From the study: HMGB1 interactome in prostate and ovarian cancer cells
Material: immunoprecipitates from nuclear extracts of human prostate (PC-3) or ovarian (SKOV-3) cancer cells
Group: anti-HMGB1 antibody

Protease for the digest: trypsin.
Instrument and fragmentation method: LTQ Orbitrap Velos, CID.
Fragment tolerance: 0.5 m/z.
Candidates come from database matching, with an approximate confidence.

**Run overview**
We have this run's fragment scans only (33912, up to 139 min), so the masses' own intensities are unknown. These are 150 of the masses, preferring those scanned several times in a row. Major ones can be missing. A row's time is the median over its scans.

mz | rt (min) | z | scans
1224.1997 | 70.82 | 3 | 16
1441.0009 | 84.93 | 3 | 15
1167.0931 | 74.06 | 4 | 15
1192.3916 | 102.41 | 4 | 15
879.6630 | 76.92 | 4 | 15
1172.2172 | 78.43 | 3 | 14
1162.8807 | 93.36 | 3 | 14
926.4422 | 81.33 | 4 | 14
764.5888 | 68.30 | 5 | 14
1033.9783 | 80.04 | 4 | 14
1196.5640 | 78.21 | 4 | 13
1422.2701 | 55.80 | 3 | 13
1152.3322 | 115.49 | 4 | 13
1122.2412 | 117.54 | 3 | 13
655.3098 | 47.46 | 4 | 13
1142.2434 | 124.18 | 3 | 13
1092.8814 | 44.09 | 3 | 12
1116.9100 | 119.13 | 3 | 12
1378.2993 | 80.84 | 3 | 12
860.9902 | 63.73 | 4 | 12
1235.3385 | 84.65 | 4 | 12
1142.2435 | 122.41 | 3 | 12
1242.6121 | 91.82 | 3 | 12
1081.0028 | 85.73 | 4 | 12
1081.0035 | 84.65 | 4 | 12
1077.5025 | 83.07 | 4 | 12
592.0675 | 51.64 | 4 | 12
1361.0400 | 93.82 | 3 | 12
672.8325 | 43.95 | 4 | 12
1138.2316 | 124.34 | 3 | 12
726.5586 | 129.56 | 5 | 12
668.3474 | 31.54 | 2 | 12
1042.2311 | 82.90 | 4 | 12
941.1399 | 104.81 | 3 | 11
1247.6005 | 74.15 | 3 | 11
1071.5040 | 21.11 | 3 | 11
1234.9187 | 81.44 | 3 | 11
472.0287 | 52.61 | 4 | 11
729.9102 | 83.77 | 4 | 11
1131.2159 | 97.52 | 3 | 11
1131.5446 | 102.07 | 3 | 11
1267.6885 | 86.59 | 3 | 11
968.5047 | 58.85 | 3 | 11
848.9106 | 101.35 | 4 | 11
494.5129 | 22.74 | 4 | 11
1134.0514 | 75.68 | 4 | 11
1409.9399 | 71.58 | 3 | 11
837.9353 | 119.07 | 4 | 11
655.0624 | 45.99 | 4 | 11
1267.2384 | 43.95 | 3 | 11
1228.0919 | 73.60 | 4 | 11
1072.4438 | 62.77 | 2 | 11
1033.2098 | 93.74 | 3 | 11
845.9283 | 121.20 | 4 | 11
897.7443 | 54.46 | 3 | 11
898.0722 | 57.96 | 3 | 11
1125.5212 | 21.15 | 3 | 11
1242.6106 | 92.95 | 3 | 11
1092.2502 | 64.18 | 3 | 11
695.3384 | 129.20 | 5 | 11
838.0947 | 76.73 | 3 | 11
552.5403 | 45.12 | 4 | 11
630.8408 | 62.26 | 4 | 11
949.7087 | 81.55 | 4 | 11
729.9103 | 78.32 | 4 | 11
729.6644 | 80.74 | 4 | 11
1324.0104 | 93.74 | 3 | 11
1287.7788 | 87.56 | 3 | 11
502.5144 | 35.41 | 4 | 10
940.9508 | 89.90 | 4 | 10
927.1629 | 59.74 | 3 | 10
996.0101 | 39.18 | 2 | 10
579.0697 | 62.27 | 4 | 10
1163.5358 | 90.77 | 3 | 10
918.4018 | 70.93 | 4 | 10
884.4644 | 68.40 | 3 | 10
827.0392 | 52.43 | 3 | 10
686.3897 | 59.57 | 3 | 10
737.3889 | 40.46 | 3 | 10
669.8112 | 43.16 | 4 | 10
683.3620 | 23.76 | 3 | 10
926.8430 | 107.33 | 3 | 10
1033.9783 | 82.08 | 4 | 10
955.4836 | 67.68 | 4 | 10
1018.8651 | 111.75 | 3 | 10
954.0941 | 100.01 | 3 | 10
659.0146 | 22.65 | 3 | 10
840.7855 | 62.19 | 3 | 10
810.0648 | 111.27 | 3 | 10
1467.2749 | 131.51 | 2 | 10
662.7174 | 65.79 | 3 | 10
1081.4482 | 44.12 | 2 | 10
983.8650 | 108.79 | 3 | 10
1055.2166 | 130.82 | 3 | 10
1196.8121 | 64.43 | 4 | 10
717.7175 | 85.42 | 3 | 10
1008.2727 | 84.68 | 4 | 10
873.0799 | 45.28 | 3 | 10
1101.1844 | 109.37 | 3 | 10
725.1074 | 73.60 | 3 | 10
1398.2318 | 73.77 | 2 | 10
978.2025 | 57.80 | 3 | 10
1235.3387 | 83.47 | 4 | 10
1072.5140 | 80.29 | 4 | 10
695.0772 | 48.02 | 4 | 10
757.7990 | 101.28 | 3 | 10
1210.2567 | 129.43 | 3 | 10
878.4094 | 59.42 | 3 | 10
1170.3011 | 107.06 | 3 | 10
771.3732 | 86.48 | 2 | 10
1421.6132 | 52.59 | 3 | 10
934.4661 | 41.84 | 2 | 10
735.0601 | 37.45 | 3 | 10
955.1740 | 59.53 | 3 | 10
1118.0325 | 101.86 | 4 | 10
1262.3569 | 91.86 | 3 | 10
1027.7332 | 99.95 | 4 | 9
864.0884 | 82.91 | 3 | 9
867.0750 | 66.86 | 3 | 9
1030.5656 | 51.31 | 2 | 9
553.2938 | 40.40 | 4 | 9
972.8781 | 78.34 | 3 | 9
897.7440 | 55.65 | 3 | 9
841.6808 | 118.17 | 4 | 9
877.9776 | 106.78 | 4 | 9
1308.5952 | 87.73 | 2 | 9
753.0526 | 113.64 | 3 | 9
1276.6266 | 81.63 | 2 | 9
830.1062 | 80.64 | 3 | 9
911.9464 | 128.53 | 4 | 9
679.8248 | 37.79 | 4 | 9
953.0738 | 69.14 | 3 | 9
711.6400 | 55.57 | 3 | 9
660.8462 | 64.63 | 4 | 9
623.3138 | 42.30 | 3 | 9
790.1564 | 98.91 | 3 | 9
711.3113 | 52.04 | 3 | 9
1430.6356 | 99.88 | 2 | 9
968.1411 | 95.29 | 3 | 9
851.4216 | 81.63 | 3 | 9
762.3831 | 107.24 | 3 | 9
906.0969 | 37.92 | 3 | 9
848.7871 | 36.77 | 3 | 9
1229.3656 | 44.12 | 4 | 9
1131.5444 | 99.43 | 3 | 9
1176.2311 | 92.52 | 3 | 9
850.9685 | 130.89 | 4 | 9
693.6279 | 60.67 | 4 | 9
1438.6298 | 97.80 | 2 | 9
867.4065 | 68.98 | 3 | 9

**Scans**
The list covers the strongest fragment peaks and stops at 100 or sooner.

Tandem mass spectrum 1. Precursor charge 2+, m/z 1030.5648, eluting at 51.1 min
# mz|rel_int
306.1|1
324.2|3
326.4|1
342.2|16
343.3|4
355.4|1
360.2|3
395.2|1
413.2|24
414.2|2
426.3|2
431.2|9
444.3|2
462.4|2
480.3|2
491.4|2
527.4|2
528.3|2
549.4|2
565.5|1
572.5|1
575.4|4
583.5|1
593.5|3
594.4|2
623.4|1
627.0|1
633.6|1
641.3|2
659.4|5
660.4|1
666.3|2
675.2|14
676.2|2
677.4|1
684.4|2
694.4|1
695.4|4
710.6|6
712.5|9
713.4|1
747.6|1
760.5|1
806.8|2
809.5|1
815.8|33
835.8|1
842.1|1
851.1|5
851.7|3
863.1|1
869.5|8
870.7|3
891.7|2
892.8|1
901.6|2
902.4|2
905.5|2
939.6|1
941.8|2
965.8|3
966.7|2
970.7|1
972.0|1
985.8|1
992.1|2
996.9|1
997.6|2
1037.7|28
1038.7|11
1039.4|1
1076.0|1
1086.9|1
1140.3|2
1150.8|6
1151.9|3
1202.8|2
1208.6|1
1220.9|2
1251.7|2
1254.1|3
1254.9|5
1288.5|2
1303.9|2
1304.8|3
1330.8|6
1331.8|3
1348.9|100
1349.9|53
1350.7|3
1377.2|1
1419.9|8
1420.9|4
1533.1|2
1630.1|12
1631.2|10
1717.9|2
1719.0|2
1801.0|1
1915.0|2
Possible identities:
1) (ac)-SETAPLAPTIPAPAEKTPVK (99%)
Matched peaks: 342.2 (b3-H2O) | 343.3 (y3) | 360.2 (b3) | 413.2 (b4-H2O) | 414.2 (b4-H2O iso1) | 426.3 (y4-H2O) | 431.2 (b4) | 572.5 (y5) | 641.3 (b6) | 675.2 (y13(2+)) | 695.4 (b7-NH3) | 710.6 (y14(2+)) | 712.5 (b7) | 713.4 (b7 iso1) | 815.8 (y16(2+)) | 851.1 (y17(2+)) | 869.5 (y8) | 870.7 (y8 iso1) | 901.6 (y18(2+)) | 1037.7 (y10) | 1038.7 (y10 iso1) | 1150.8 (y11) | 1151.9 (y11 iso1) | 1330.8 (y13-H2O) | 1348.9 (y13) | 1349.9 (y13 iso1) | 1419.9 (y14) | 1420.9 (y14 iso1) | 1630.1 (y16) | 1631.2 (y16 iso1) | 1717.9 (b17) | 1719.0 (b17 iso1)

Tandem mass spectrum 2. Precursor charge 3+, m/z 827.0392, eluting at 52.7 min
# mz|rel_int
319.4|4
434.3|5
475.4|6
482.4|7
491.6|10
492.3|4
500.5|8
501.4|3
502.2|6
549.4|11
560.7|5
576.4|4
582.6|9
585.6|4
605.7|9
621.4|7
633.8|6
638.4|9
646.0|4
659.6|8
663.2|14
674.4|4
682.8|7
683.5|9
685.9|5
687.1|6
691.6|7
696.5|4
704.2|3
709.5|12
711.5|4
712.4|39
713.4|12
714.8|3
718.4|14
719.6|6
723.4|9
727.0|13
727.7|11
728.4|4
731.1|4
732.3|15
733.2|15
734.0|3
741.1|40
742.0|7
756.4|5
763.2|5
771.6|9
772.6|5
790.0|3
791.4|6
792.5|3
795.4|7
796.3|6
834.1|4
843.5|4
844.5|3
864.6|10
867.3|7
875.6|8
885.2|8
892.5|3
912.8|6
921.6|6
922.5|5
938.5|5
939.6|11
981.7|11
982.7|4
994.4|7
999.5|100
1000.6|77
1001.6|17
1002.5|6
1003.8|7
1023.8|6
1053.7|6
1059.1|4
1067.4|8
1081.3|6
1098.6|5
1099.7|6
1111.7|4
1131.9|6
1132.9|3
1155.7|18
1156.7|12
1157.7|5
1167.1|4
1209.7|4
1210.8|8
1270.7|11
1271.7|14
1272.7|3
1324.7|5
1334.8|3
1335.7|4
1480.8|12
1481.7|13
Possible identities:
1) AFKQYANDN(deam)GVDGVWTYDDATK (85%)
2) AFKQYAN(deam)DNGVDGVWTYDDATK (10%)
Matched peaks (first sequence): 434.3 (y4) | 475.4 (b4) | 500.5 (y8(2+)) | 549.4 (y5) | 605.7 (b11(2+)) | 621.4 (b5-NH3) | 638.4 (b5) | 663.2 (b12(2+)) | 709.5 (b6) | 712.4 (y6) | 713.4 (y6 iso1) | 741.1 (b14(2+)) | 771.6 (y14(2+)) | 834.1 (b15(2+)) | 938.5 (b8) | 999.5 (y8) | 1000.6 (y8 iso1) | 1053.7 (b9) | 1098.6 (y9) | 1155.7 (y10) | 1156.7 (y10 iso1) | 1167.1 (b21(2+)) | 1209.7 (b11) | 1270.7 (y11) | 1324.7 (b12) | 1480.8 (b14) | 1481.7 (b14 iso1)

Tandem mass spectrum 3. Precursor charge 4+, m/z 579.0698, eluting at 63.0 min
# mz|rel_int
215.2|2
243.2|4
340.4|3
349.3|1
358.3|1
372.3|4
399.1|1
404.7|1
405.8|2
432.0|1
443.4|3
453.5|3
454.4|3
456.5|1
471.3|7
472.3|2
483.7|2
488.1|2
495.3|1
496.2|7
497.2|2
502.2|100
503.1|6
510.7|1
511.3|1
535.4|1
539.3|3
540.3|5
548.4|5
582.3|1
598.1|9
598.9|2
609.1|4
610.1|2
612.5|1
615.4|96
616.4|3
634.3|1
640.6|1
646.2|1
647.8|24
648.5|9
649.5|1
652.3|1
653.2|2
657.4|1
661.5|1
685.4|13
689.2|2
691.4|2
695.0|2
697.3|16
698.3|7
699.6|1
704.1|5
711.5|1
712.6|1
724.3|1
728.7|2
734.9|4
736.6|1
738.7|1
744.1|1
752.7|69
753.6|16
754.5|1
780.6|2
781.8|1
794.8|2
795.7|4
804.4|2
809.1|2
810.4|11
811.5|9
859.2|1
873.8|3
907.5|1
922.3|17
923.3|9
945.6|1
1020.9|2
Possible identities:
1) IEEVPELPLVVEDKVEGYKK (99%)
Matched peaks: 243.2 (b2) | 372.3 (b3) | 471.3 (b4) | 472.3 (b4 iso1) | 502.2 (y13(3+)) | 548.4 (y9(2+)) | 598.1 (y10(2+)) | 615.4 (y16(3+)) | 647.8 (y11(2+)) | 697.3 (b6) | 698.3 (b6 iso1) | 704.1 (y12(2+)) | 752.7 (y13(2+)) | 809.1 (y14(2+)) | 810.4 (b7) | 873.8 (y15(2+)) | 922.3 (y16(2+))

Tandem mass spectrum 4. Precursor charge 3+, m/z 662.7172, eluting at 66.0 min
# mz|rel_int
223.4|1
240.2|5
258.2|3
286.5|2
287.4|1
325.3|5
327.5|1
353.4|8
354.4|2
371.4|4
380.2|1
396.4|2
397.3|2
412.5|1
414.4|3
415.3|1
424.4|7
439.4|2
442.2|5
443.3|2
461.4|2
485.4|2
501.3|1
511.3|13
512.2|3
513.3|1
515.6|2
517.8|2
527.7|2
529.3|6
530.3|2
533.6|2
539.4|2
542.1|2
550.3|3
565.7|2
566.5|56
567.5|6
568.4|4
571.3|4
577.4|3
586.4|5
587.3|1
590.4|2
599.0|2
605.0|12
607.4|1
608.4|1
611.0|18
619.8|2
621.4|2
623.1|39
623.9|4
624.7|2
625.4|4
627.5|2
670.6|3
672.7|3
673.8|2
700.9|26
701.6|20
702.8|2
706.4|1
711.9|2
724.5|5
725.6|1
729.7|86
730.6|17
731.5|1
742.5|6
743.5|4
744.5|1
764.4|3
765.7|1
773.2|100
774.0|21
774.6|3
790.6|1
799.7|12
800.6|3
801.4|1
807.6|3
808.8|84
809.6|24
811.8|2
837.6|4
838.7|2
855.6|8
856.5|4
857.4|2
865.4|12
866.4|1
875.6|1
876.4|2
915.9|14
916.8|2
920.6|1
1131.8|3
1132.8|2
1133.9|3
Possible identities:
1) GVTIASGGVLPNIHPELLAK (99%)
Matched peaks: 240.2 (b3-H2O) | 258.2 (b3) | 353.4 (b4-H2O) | 354.4 (b4-H2O iso1) | 371.4 (b4) | 424.4 (b5-H2O) | 442.2 (b5) | 443.3 (b5 iso1) | 511.3 (b6-H2O) | 512.2 (b6-H2O iso1) | 529.3 (b6) | 530.3 (b6 iso1) | 566.5 (y10(2+)) | 586.4 (b7) | 587.3 (b7 iso1) | 611.0 (y18(3+)) | 623.1 (y11(2+)) | 625.4 (b8-H2O) | 670.6 (y6) | 672.7 (y12(2+)) | 700.9 (y13(2+)) | 724.5 (b9-H2O) | 725.6 (b9-H2O iso1) | 729.7 (y14(2+)) | 742.5 (b9) | 773.2 (y15(2+)) | 799.7 (y16-H2O(2+)) | 807.6 (y7) | 808.8 (y16(2+)) | 837.6 (b10-H2O) | 838.7 (b10-H2O iso1) | 855.6 (b10) | 856.5 (b10 iso1) | 865.4 (y17(2+)) | 915.9 (y18(2+)) | 1131.8 (y10) | 1132.8 (y10 iso1)

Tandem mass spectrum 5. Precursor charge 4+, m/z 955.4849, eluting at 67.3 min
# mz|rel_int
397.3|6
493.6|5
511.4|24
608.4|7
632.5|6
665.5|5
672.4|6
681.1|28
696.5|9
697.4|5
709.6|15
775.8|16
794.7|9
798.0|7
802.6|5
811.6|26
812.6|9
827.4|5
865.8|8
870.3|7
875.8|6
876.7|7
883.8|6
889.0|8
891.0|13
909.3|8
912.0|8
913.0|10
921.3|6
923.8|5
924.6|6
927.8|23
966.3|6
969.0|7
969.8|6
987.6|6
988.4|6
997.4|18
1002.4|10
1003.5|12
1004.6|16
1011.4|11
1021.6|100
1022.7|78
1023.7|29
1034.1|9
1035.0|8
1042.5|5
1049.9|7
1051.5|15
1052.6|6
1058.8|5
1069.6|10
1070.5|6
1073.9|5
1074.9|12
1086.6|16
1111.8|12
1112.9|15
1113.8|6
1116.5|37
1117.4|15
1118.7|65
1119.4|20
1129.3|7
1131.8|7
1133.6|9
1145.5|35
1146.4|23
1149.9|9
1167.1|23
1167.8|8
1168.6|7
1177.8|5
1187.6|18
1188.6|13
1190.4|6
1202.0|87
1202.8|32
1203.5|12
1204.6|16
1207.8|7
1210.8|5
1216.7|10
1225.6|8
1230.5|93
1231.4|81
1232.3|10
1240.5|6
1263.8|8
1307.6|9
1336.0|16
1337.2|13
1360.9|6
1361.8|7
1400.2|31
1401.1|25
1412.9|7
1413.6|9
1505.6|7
Possible identities:
1) GDFFPPERPQQLPHGLGGIGMGLGPGGQPIDANHLNK (99%)
Matched peaks: 511.4 (y4) | 608.4 (y5-NH3) | 632.5 (y12(2+)) | 681.1 (y13(2+)) | 696.5 (y6) | 709.6 (y14(2+)) | 794.7 (y16(2+)) | 811.6 (y7) | 812.6 (y7 iso1) | 891.0 (b27(3+)) | 909.3 (b16(2+)) | 924.6 (y8) | 1002.4 (y21(2+)) | 1021.6 (y9) | 1051.5 (b20(2+)) | 1058.8 (y22(2+)) | 1116.5 (b21(2+)) | 1118.7 (y33(3+)) | 1145.5 (b22(2+)) | 1167.8 (y34(3+)) | 1202.0 (b23(2+)) | 1204.6 (y25(2+)) | 1216.7 (y35(3+)) | 1230.5 (b24(2+)) | 1263.8 (y12) | 1307.6 (b26(2+)) | 1336.0 (b27(2+)) | 1360.9 (y13) | 1400.2 (b28(2+)) | 1412.9 (b12)

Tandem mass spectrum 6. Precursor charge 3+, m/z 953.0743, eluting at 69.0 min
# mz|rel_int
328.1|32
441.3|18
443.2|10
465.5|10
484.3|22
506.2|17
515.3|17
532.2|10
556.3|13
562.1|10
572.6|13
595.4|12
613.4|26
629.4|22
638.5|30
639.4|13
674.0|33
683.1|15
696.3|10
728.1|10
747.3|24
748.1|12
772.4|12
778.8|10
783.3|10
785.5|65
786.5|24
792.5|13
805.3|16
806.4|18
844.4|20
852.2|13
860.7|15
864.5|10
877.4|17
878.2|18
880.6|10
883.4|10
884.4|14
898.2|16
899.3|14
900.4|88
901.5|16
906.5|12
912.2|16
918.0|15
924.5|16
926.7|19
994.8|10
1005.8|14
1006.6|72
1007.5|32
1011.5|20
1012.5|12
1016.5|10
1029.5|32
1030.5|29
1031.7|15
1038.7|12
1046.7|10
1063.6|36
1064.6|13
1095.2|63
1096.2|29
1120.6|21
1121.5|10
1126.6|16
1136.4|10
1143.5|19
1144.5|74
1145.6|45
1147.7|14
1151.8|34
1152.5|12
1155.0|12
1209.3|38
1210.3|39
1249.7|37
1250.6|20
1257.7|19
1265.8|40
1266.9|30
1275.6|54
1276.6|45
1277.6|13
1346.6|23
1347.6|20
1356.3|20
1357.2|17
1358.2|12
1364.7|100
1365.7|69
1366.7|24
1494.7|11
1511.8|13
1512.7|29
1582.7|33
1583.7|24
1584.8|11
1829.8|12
Possible identities:
1) (ac)-ADVLDLHEAGGEDFAMDEDGDESIHK (99%)
Matched peaks: 328.1 (b3) | 441.3 (b4) | 484.3 (y4) | 515.3 (y9(2+)) | 532.2 (b10(2+)) | 556.3 (b5) | 595.4 (y5-H2O) | 613.4 (y5) | 638.5 (y11(2+)) | 674.0 (y12(2+) or b13-H2O(2+)) | 683.1 (b13(2+)) | 747.3 (y13(2+) or b14-H2O(2+)) | 785.5 (y7) | 786.5 (y7 iso1) | 806.4 (b7 or y22(3+)) | 844.4 (y23(3+)) | 877.4 (y24(3+)) | 883.4 (y8-NH3) | 898.2 (y16(2+)) | 900.4 (y8) | 901.5 (y8 iso1) | 926.7 (y17(2+)) | 1006.6 (b9) | 1007.5 (b9 iso1) | 1011.5 (y9-H2O) | 1012.5 (y9-H2O iso1) | 1029.5 (y9) | 1063.6 (b10) | 1064.6 (b10 iso1) | 1095.2 (y20(2+)) | 1120.6 (b11) | 1121.5 (b11 iso1) | 1126.6 (y10-H2O) | 1144.5 (y10) | 1145.6 (y10 iso1) | 1151.8 (y21(2+)) | 1209.3 (y22(2+)) | 1249.7 (b12) | 1250.6 (b12 iso1) | 1265.8 (y23(2+)) | 1275.6 (y11) | 1276.6 (y11 iso1) | 1346.6 (y12) | 1347.6 (y12 iso1) | 1356.3 (b25(2+)) | 1364.7 (b13) | 1365.7 (b13 iso1) | 1511.8 (b14) | 1582.7 (b15) | 1583.7 (b15 iso1)

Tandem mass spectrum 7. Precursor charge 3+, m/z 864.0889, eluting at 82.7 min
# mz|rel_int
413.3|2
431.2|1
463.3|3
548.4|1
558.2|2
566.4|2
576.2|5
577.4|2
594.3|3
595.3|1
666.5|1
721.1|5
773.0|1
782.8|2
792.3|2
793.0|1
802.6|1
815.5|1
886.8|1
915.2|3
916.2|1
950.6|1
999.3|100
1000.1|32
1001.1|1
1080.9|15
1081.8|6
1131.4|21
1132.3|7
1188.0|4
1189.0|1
Possible identities:
1) TDITYPAGFMDVISIDKTGENFR (90%)
Matched peaks: 576.2 (b5-H2O) | 577.4 (b5-H2O iso1) | 594.3 (b5) | 595.3 (b5 iso1) | 721.1 (y19(3+)) | 792.3 (y21(3+)) | 915.2 (y16(2+)) | 999.3 (y18(2+)) | 1080.9 (y19(2+)) | 1131.4 (y20(2+)) | 1188.0 (y21(2+))

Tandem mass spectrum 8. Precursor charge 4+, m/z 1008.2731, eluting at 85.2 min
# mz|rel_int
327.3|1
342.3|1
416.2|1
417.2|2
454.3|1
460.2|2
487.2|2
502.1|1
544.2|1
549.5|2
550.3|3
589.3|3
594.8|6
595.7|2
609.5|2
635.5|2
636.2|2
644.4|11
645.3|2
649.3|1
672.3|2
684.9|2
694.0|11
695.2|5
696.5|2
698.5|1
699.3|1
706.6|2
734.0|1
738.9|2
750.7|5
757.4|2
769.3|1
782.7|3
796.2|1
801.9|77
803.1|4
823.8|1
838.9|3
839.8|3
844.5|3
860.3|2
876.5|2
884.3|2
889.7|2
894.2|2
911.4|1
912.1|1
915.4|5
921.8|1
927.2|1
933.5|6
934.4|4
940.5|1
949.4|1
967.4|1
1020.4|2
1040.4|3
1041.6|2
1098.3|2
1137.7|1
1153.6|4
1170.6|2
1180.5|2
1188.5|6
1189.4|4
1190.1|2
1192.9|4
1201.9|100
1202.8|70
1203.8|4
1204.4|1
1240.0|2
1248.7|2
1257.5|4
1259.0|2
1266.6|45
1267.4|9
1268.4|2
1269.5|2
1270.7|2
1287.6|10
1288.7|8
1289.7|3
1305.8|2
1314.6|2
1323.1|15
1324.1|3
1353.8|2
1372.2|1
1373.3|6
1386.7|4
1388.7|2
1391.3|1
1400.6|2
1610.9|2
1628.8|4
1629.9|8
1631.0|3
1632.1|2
Possible identities:
1) AFGPSETNESPAVVLEPPVVSMEVSEPHILETLKPATK (90%)
Matched peaks: 460.2 (b5) | 589.3 (b6) | 644.4 (b13(2+)) | 694.0 (b14(2+)) | 801.9 (y22(3+)) | 933.5 (b9) | 934.4 (b9 iso1) | 1188.5 (b12) | 1189.4 (b12 iso1) | 1192.9 (y22-H2O(2+)) | 1201.9 (y22(2+)) | 1266.6 (y23(2+)) | 1270.7 (b13-NH3) | 1287.6 (b13) | 1288.7 (b13 iso1) | 1323.1 (y24(2+)) | 1386.7 (b14) | 1628.8 (b16)

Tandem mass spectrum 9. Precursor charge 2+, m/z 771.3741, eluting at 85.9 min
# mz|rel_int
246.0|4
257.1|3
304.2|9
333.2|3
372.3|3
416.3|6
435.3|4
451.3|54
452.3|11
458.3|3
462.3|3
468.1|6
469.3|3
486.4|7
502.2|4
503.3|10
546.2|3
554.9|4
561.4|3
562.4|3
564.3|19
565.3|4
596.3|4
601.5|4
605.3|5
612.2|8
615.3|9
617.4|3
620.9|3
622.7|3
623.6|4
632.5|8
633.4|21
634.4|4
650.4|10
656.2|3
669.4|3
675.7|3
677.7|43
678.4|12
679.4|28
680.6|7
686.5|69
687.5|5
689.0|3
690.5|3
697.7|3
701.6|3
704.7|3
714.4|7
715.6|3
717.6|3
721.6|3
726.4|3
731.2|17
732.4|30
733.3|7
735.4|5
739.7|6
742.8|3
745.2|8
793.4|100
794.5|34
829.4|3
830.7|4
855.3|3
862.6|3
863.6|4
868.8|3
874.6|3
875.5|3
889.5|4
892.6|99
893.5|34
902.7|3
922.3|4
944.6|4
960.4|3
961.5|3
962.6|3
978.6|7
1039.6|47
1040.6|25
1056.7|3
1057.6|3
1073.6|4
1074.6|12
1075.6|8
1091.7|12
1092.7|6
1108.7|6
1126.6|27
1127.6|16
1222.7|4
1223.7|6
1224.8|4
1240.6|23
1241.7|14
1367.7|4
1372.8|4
Possible identities:
1) GIMNSFVNDIFER (99%)
Matched peaks: 304.2 (y2) | 416.3 (b4) | 451.3 (y3) | 452.3 (y3 iso1) | 503.3 (b5) | 564.3 (y4) | 565.3 (y4 iso1) | 633.4 (b6-NH3) | 634.4 (b6-NH3 iso1) | 650.4 (b6) | 679.4 (y5) | 686.5 (y11(2+)) | 732.4 (b7-NH3) | 733.3 (b7-NH3 iso1) | 793.4 (y6) | 794.5 (y6 iso1) | 863.6 (b8) | 892.6 (y7) | 893.5 (y7 iso1) | 960.4 (b9-H2O) | 961.5 (b9-NH3) | 1039.6 (y8) | 1040.6 (y8 iso1) | 1073.6 (b10-H2O) | 1074.6 (b10-NH3) | 1075.6 (b10-NH3 iso1) | 1091.7 (b10) | 1092.7 (b10 iso1) | 1108.7 (y9-H2O) | 1126.6 (y9) | 1127.6 (y9 iso1) | 1222.7 (y10-H2O) | 1223.7 (y10-NH3) | 1224.8 (y10-NH3 iso1) | 1240.6 (y10) | 1241.7 (y10 iso1) | 1367.7 (b12)

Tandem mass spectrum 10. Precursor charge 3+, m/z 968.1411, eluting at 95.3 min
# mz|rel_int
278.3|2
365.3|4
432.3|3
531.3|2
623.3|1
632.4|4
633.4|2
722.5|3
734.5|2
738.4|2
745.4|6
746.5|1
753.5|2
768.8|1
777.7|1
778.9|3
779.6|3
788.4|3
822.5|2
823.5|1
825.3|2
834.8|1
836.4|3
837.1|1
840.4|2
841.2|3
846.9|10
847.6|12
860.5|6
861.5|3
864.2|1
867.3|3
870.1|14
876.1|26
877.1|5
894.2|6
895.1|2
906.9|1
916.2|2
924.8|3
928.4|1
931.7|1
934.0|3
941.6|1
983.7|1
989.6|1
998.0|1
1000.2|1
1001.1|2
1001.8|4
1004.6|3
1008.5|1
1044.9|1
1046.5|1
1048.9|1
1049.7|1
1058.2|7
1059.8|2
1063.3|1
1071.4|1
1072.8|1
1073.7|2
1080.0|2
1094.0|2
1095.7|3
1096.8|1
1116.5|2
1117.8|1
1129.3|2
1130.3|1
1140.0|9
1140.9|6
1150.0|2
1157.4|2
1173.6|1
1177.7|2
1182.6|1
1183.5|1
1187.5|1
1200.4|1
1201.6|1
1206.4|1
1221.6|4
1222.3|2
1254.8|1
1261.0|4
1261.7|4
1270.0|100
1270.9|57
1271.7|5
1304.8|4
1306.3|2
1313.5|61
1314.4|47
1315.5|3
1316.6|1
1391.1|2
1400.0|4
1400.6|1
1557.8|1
Possible identities:
1) NYSPYYNTIDDLKDQIVDLTVGNNK (99%)
Matched peaks: 278.3 (b2) | 365.3 (b3) | 432.3 (y4) | 632.4 (y6) | 633.4 (y6 iso1) | 722.5 (y13(2+)) | 745.4 (y7) | 746.5 (y7 iso1) | 778.9 (y14(2+)) | 788.4 (b6) | 836.4 (y15(2+)) | 846.9 (y22(3+)) | 860.5 (y8) | 861.5 (y8 iso1) | 870.1 (y23-H2O(3+)) | 876.1 (y23(3+)) | 894.2 (y16(2+)) | 1058.2 (y19(2+)) | 1116.5 (b9) | 1140.0 (y20(2+)) | 1270.0 (y22(2+)) | 1313.5 (y23(2+))

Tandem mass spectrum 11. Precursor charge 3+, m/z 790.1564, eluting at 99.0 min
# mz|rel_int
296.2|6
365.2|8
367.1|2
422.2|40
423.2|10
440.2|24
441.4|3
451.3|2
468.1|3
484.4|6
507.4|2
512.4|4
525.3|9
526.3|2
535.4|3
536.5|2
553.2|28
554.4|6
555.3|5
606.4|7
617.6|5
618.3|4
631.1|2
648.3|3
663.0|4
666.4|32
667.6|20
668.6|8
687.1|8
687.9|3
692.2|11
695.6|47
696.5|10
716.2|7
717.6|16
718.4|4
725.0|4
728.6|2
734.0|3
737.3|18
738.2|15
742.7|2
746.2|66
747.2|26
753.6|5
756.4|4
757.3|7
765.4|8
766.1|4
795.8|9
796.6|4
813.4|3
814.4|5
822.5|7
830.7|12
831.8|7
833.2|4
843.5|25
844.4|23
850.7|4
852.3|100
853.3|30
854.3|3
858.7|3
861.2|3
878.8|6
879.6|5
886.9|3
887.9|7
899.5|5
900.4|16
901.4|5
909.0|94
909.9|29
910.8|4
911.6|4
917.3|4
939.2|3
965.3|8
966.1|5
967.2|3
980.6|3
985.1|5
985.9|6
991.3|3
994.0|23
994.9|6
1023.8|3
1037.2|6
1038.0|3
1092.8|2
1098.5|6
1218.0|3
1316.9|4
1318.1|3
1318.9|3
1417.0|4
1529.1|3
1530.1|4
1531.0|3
Possible identities:
1) (pyro)-QLASGLLLVTGPLVLNRVPLRR (99%)
Matched peaks: 296.2 (b3) | 365.2 (b4-H2O) | 422.2 (b5-H2O) | 440.2 (b5) | 441.4 (b5 iso1) | 553.2 (b6) | 554.4 (b6 iso1) | 648.3 (b7-H2O) | 666.4 (b7) | 695.6 (y12(2+)) | 737.3 (y13-H2O(2+) or y13-NH3(2+)) | 746.2 (y13(2+)) | 795.8 (y14(2+)) | 843.5 (y15-NH3(2+) or y15-H2O(2+)) | 852.3 (y15(2+)) | 909.0 (y16(2+)) | 965.3 (y17(2+)) | 994.0 (y18(2+)) | 1037.2 (y19(2+))

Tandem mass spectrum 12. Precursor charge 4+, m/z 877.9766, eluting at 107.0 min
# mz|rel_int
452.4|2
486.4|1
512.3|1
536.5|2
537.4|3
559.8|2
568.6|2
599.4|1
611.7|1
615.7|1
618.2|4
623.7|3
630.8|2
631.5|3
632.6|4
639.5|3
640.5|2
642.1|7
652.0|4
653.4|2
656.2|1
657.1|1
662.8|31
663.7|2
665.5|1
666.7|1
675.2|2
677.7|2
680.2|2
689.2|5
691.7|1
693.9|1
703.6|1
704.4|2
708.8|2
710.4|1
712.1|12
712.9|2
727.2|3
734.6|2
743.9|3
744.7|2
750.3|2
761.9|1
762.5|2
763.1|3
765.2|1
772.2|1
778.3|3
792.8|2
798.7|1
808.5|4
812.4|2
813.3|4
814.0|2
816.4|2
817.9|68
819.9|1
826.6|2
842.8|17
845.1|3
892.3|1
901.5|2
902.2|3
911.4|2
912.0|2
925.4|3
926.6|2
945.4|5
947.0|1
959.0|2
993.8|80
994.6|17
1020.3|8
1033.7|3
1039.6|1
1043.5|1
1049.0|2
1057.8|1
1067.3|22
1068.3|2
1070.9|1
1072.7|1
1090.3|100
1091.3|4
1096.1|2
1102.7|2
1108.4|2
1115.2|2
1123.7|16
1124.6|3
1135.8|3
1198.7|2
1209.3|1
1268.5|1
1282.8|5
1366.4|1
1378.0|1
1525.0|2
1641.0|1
Possible identities:
1) AAVPIVNLKDELLFPSWEALFSGSEGPLKPGAR (90%)
Matched peaks: 652.0 (y13(2+)) | 662.8 (y19(3+)) | 712.1 (y20(3+)) | 762.5 (b14(2+)) | 808.5 (y16(2+)) | 901.5 (y17(2+)) | 993.8 (y19(2+)) | 1067.3 (y20(2+)) | 1090.3 (y30(3+)) | 1123.7 (y21(2+))

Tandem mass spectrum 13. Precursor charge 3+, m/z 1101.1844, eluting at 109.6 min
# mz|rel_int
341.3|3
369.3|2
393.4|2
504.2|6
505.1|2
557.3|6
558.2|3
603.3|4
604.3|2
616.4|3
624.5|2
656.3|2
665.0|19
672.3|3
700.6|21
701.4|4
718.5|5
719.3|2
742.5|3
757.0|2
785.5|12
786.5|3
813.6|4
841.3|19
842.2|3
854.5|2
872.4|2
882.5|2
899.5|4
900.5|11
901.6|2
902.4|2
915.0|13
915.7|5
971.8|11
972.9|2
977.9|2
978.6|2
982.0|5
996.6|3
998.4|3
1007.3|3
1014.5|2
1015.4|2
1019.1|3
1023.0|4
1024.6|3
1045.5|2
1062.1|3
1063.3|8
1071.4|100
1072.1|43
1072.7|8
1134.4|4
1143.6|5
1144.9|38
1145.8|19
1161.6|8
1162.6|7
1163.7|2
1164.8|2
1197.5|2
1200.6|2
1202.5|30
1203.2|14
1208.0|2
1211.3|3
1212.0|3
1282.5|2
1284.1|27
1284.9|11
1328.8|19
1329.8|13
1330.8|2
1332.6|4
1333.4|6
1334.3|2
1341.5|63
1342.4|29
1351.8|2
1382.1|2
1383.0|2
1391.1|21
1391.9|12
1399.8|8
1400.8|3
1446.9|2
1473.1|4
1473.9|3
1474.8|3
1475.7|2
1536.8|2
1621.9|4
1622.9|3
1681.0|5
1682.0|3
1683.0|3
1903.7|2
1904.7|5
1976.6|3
Possible identities:
1) ETQYVDYDFPTDFPAIAPFLADIDTSHGR (99%)
Matched peaks: 341.3 (b3-H2O) | 369.3 (y3) | 393.4 (y7(2+)) | 557.3 (y5) | 603.3 (b5-H2O) | 616.4 (y11(2+)) | 665.0 (y12(2+)) | 672.3 (y6) | 700.6 (y13(2+)) | 757.0 (y14(2+)) | 785.5 (y7) | 786.5 (y7 iso1) | 841.3 (y16(2+)) | 899.5 (b7) | 900.5 (y8) | 901.6 (y8 iso1) | 915.0 (y17(2+)) | 971.8 (y18(2+) or y9) | 1014.5 (b8) | 1071.4 (y20(2+)) | 1143.6 (b9-H2O) | 1144.9 (y21(2+)) | 1161.6 (b9) | 1162.6 (b9 iso1) | 1202.5 (y22(2+)) | 1284.1 (y23(2+)) | 1328.8 (y12) | 1329.8 (y12 iso1) | 1341.5 (y24(2+)) | 1391.1 (y25(2+)) | 1399.8 (y13) | 1400.8 (y13 iso1) | 1621.9 (b13) | 1622.9 (b13 iso1) | 1681.0 (y16) | 1682.0 (y16 iso1)

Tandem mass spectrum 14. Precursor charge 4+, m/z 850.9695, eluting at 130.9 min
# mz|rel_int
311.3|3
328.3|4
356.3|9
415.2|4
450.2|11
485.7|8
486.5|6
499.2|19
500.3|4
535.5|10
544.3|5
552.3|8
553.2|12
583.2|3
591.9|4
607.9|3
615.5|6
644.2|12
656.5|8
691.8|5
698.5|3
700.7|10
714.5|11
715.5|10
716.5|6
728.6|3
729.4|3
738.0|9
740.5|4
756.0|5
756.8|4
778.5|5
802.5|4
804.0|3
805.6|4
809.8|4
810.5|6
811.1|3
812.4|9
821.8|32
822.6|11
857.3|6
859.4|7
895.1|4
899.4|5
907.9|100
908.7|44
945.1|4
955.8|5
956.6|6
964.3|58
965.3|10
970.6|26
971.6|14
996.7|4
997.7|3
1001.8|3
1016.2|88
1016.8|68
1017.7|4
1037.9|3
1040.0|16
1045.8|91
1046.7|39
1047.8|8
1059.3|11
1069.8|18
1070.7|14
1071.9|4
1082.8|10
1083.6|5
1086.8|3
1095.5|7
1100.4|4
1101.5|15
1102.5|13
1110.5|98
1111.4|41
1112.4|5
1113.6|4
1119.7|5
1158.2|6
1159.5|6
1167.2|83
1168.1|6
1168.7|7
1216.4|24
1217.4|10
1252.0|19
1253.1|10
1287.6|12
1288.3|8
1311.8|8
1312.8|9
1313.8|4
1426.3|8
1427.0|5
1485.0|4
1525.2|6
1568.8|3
Possible identities:
1) VGAGAPVYLAAVLEYLTAEILELAGNAARDNKK (99%)
Matched peaks: 356.3 (b5) | 535.5 (b12(2+)) | 552.3 (b7) | 644.2 (y12(2+)) | 700.7 (y13(2+)) | 714.5 (y6-NH3) | 738.0 (b15(2+)) | 802.5 (y7) | 810.5 (b9-H2O) | 821.8 (y15(2+)) | 907.9 (y17(2+)) | 964.3 (y18(2+)) | 970.6 (b11) | 971.6 (b11 iso1) | 1016.2 (y28(3+)) | 1040.0 (y29(3+)) | 1045.8 (y19(2+)) | 1069.8 (b12) | 1070.7 (b12 iso1) | 1110.5 (y20(2+)) | 1216.4 (y22(2+)) | 1252.0 (y23(2+)) | 1287.6 (y24(2+)) | 1311.8 (b14) | 1312.8 (b14 iso1)

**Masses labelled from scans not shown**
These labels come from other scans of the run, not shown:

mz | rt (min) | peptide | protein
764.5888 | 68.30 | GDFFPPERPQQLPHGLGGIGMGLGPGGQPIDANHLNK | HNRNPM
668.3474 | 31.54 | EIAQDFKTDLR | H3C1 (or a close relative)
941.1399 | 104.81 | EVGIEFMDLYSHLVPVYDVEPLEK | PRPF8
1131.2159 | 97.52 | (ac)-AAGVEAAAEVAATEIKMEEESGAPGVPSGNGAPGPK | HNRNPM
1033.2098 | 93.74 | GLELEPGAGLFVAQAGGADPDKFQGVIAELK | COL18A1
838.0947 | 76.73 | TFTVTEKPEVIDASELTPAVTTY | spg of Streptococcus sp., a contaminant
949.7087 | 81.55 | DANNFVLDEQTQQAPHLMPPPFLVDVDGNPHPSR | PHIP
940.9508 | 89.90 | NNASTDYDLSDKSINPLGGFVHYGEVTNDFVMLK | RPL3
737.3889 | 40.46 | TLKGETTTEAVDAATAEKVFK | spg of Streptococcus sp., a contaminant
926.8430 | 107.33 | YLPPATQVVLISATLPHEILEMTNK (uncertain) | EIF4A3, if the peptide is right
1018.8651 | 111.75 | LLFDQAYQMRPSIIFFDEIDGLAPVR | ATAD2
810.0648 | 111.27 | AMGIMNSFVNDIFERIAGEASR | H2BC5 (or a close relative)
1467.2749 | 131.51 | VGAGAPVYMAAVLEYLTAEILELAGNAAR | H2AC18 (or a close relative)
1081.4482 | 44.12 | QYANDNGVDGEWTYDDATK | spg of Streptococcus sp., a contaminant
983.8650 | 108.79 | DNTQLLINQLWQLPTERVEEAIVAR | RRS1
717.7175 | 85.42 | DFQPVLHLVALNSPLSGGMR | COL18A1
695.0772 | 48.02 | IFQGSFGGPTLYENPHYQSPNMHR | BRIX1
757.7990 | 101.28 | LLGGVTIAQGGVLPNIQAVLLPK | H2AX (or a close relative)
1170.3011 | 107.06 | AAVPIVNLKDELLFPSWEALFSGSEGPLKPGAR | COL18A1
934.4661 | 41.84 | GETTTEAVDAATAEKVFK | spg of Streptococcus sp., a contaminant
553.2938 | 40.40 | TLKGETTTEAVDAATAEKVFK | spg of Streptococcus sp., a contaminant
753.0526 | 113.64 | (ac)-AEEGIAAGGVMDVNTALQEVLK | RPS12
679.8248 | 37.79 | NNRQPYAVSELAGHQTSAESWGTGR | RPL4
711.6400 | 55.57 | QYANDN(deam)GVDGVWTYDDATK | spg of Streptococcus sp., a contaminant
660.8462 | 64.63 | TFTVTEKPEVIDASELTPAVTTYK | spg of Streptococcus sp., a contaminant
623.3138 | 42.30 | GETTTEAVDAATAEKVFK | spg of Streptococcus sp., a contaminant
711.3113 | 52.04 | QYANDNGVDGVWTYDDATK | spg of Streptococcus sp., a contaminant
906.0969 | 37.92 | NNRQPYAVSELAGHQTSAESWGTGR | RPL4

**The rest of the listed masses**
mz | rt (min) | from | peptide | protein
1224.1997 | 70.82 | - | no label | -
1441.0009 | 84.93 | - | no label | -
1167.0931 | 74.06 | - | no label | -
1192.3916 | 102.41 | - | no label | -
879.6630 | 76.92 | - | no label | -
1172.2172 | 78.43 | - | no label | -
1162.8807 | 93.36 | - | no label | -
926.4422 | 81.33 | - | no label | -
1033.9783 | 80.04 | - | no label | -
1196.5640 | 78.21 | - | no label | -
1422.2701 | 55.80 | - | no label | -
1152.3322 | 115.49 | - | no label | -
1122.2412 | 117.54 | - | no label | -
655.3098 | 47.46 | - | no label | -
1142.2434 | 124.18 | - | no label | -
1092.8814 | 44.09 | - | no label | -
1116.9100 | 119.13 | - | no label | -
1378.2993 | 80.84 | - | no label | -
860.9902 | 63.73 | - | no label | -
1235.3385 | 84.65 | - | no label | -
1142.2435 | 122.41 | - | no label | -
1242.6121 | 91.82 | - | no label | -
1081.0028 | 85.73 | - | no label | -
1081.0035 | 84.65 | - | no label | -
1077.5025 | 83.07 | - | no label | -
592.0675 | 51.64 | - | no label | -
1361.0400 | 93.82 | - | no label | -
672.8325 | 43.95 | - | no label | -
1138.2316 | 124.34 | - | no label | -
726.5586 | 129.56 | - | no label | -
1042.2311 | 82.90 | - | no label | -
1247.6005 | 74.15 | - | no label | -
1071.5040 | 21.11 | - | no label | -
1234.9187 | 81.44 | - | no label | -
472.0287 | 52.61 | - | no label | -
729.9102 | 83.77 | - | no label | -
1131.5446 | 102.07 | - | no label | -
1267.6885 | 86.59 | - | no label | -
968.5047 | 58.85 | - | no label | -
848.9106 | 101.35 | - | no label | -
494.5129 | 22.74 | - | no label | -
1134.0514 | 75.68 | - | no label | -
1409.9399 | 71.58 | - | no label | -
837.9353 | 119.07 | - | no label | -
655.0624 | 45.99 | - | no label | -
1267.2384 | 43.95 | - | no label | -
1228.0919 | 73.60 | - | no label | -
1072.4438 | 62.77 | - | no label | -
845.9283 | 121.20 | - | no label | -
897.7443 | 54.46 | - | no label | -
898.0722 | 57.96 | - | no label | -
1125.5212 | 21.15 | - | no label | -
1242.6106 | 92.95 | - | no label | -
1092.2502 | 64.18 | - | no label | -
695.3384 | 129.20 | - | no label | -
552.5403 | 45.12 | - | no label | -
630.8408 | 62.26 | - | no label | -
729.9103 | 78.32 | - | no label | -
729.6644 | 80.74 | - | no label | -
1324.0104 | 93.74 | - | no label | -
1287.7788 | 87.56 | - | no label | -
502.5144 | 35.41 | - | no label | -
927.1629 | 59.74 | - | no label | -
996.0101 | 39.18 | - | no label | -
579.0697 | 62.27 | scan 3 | IEEVPELPLVVEDKVEGYKK | RPL4
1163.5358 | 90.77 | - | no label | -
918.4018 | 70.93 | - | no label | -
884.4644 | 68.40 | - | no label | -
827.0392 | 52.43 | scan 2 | AFKQYANDN(deam)GVDGVWTYDDATK (site uncertain) | spg of Streptococcus sp., a contaminant
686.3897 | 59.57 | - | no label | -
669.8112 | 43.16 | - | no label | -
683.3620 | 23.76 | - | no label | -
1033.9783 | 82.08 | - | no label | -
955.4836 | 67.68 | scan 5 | GDFFPPERPQQLPHGLGGIGMGLGPGGQPIDANHLNK | HNRNPM
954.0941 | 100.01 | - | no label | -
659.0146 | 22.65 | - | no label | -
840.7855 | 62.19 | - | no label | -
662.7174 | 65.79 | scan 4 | GVTIASGGVLPNIHPELLAK | MACROH2A1
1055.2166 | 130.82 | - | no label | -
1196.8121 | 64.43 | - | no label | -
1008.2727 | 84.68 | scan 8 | AFGPSETNESPAVVLEPPVVSMEVSEPHILETLKPATK | SON
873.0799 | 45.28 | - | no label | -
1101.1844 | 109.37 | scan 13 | ETQYVDYDFPTDFPAIAPFLADIDTSHGR | NID2
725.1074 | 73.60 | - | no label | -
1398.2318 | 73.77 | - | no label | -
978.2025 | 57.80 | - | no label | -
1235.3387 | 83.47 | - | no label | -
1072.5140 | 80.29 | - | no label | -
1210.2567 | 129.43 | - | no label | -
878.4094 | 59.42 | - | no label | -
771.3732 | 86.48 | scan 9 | GIMNSFVNDIFER | H2BC5 (or a close relative)
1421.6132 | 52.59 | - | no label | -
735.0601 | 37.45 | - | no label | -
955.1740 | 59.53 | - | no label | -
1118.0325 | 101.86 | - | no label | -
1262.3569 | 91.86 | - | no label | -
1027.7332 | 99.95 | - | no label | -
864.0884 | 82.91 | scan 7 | TDITYPAGFMDVISIDKTGENFR | RPS4X
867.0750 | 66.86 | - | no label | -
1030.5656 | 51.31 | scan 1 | (ac)-SETAPLAPTIPAPAEKTPVK | H1-3
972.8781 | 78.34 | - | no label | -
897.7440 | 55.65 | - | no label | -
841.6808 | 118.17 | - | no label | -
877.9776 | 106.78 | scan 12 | AAVPIVNLKDELLFPSWEALFSGSEGPLKPGAR | COL18A1
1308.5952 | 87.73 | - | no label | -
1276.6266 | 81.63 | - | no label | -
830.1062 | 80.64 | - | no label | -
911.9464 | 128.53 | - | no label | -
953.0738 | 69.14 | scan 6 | (ac)-ADVLDLHEAGGEDFAMDEDGDESIHK | RBM8A
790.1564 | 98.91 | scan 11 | (pyro)-QLASGLLLVTGPLVLNRVPLRR | RPL6
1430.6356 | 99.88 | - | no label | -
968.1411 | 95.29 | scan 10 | NYSPYYNTIDDLKDQIVDLTVGNNK | KRT9 (or a close relative), a contaminant
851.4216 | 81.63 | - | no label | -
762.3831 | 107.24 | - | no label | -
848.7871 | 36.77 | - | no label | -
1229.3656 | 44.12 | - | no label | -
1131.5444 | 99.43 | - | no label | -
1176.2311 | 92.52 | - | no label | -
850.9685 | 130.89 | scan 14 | VGAGAPVYLAAVLEYLTAEILELAGNAARDNKK | H2AC7 (or a close relative)
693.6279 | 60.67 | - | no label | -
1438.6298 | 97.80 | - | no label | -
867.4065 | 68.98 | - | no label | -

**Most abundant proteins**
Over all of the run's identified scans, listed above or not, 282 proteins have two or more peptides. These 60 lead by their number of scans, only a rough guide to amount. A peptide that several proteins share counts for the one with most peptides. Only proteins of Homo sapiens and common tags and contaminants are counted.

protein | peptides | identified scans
Histone H4 (H4C1, P62805) | 30 | 1505
Histone H2A type 1-D (H2AC7, P20671) (or a close relative) | 33 | 1398
Histone H2B type 1-D (H2BC5, P58876) (or a close relative) | 20 | 538
Immunoglobulin G-binding protein G (spg, P06654, Streptococcus sp.), a common contaminant | 28 | 511
Nucleophosmin (NPM1, P06748) | 14 | 387
Histone H2A.Z (H2AZ1, P0C0S5) (or a close relative) | 6 | 373
Large ribosomal subunit protein eL6 (RPL6, Q02878) | 20 | 272
Large ribosomal subunit protein uL4 (RPL4, P36578) | 25 | 257
Serine protease 1 (PRSS1, P00760, Bos taurus), a common contaminant | 11 | 255
Heterogeneous nuclear ribonucleoprotein M (HNRNPM, P52272) | 25 | 200
Histone H2AX (H2AX, P16104) (or a close relative) | 5 | 199
Large ribosomal subunit protein uL3 (RPL3, P39023) | 12 | 170
Large ribosomal subunit protein eL15 (RPL15, P61313) | 8 | 160
Neuroblast differentiation-associated protein AHNAK (AHNAK, Q09666) | 63 | 149
Large ribosomal subunit protein uL30 (RPL7, P18124) | 21 | 147
Histone H2A type 2-A (H2AC18, Q6FI13) (or a close relative) | 6 | 145
Ribosome biogenesis protein BRX1 homolog (BRIX1, Q8TDN6) | 12 | 125
Eukaryotic initiation factor 4A-III (EIF4A3, P38919) | 18 | 124
Nucleolin (NCL, P19338) | 23 | 119
Heterogeneous nuclear ribonucleoproteins C1/C2 (HNRNPC, P07910) | 15 | 117
Histone H1.2 (H1-2, P16403) | 18 | 116
Vimentin (VIM, P08670) | 25 | 113
Large ribosomal subunit protein eL8 (RPL7A, P62424) | 13 | 113
Histone H2A type 1-B/E (H2AC4, P04908) (or a close relative) | 3 | 113
Histone H3.1 (H3C1, P68431) (or a close relative) | 15 | 110
Collagen alpha-1(XVIII) chain (COL18A1, P39060) | 11 | 107
Large ribosomal subunit protein uL1 (RPL10A, P62906) | 10 | 106
Pre-mRNA-processing-splicing factor 8 (PRPF8, Q6P2Q9) | 42 | 102
Ribosome biogenesis regulatory protein homolog (RRS1, Q15050) | 16 | 99
PH-interacting protein (PHIP, Q8WWQ0) | 25 | 94
Large ribosomal subunit protein uL13 (RPL13A, P40429) | 10 | 94
Protein SON (SON, P18583) | 25 | 89
Serine/arginine repetitive matrix protein 2 (SRRM2, Q9UQ35) | 24 | 86
Matrin-3 (MATR3, P43243) | 13 | 85
Probable rRNA-processing protein EBP2 (EBNA1BP2, Q99848) | 12 | 83
Core histone macro-H2A.1 (MACROH2A1, O75367) | 7 | 83
U5 small nuclear ribonucleoprotein 200 kDa helicase (SNRNP200, O75643) | 20 | 82
RNA-binding motif protein, X chromosome (RBMX, P38159) | 14 | 82
RNA-binding protein Raly (RALY, Q9UKM9) | 13 | 81
Keratin, type II cytoskeletal 1 (KRT1, P04264), a common contaminant | 16 | 80
Large ribosomal subunit protein eL21 (RPL21, P46778) | 5 | 80
ATPase family AAA domain-containing protein 2 (ATAD2, Q6PL18) | 22 | 79
Thyroid hormone receptor-associated protein 3 (THRAP3, Q9Y2W1) | 13 | 79
Large ribosomal subunit protein eL27 (RPL27, P61353) | 10 | 79
Histone H2B type 3-B (H2BC26, Q8N257) (or a close relative) | 3 | 73
ATP-dependent RNA helicase DHX15 (DHX15, O43143) | 14 | 69
Large ribosomal subunit protein eL18 (RPL18, Q07020) | 11 | 69
Large ribosomal subunit protein uL10 (RPLP0, P05388) | 10 | 69
Small ribosomal subunit protein uS3 (RPS3, P23396) | 12 | 67
Large ribosomal subunit protein eL36 (RPL36, Q9Y3U8) | 5 | 63
Bcl-2-associated transcription factor 1 (BCLAF1, Q9NYF8) | 10 | 59
Histone H1.5 (H1-5, P16401) | 9 | 57
Ribosomal L1 domain-containing protein 1 (RSL1D1, O76021) | 15 | 54
Keratin, type I cytoskeletal 9 (KRT9, P35527), a common contaminant | 13 | 54
Pinin (PNN, Q9H307) | 9 | 53
Basement membrane-specific heparan sulfate proteoglycan core protein (HSPG2, P98160) | 17 | 52
Large ribosomal subunit protein eL13 (RPL13, P26373) | 11 | 52
Small ribosomal subunit protein uS9 (RPS16, P62249) | 11 | 51
RNA-binding protein with serine-rich domain 1 (RNPS1, Q15287) | 5 | 51
Mitotic interactor and substrate of PLK1 (MISP, Q8IVT2) | 14 | 50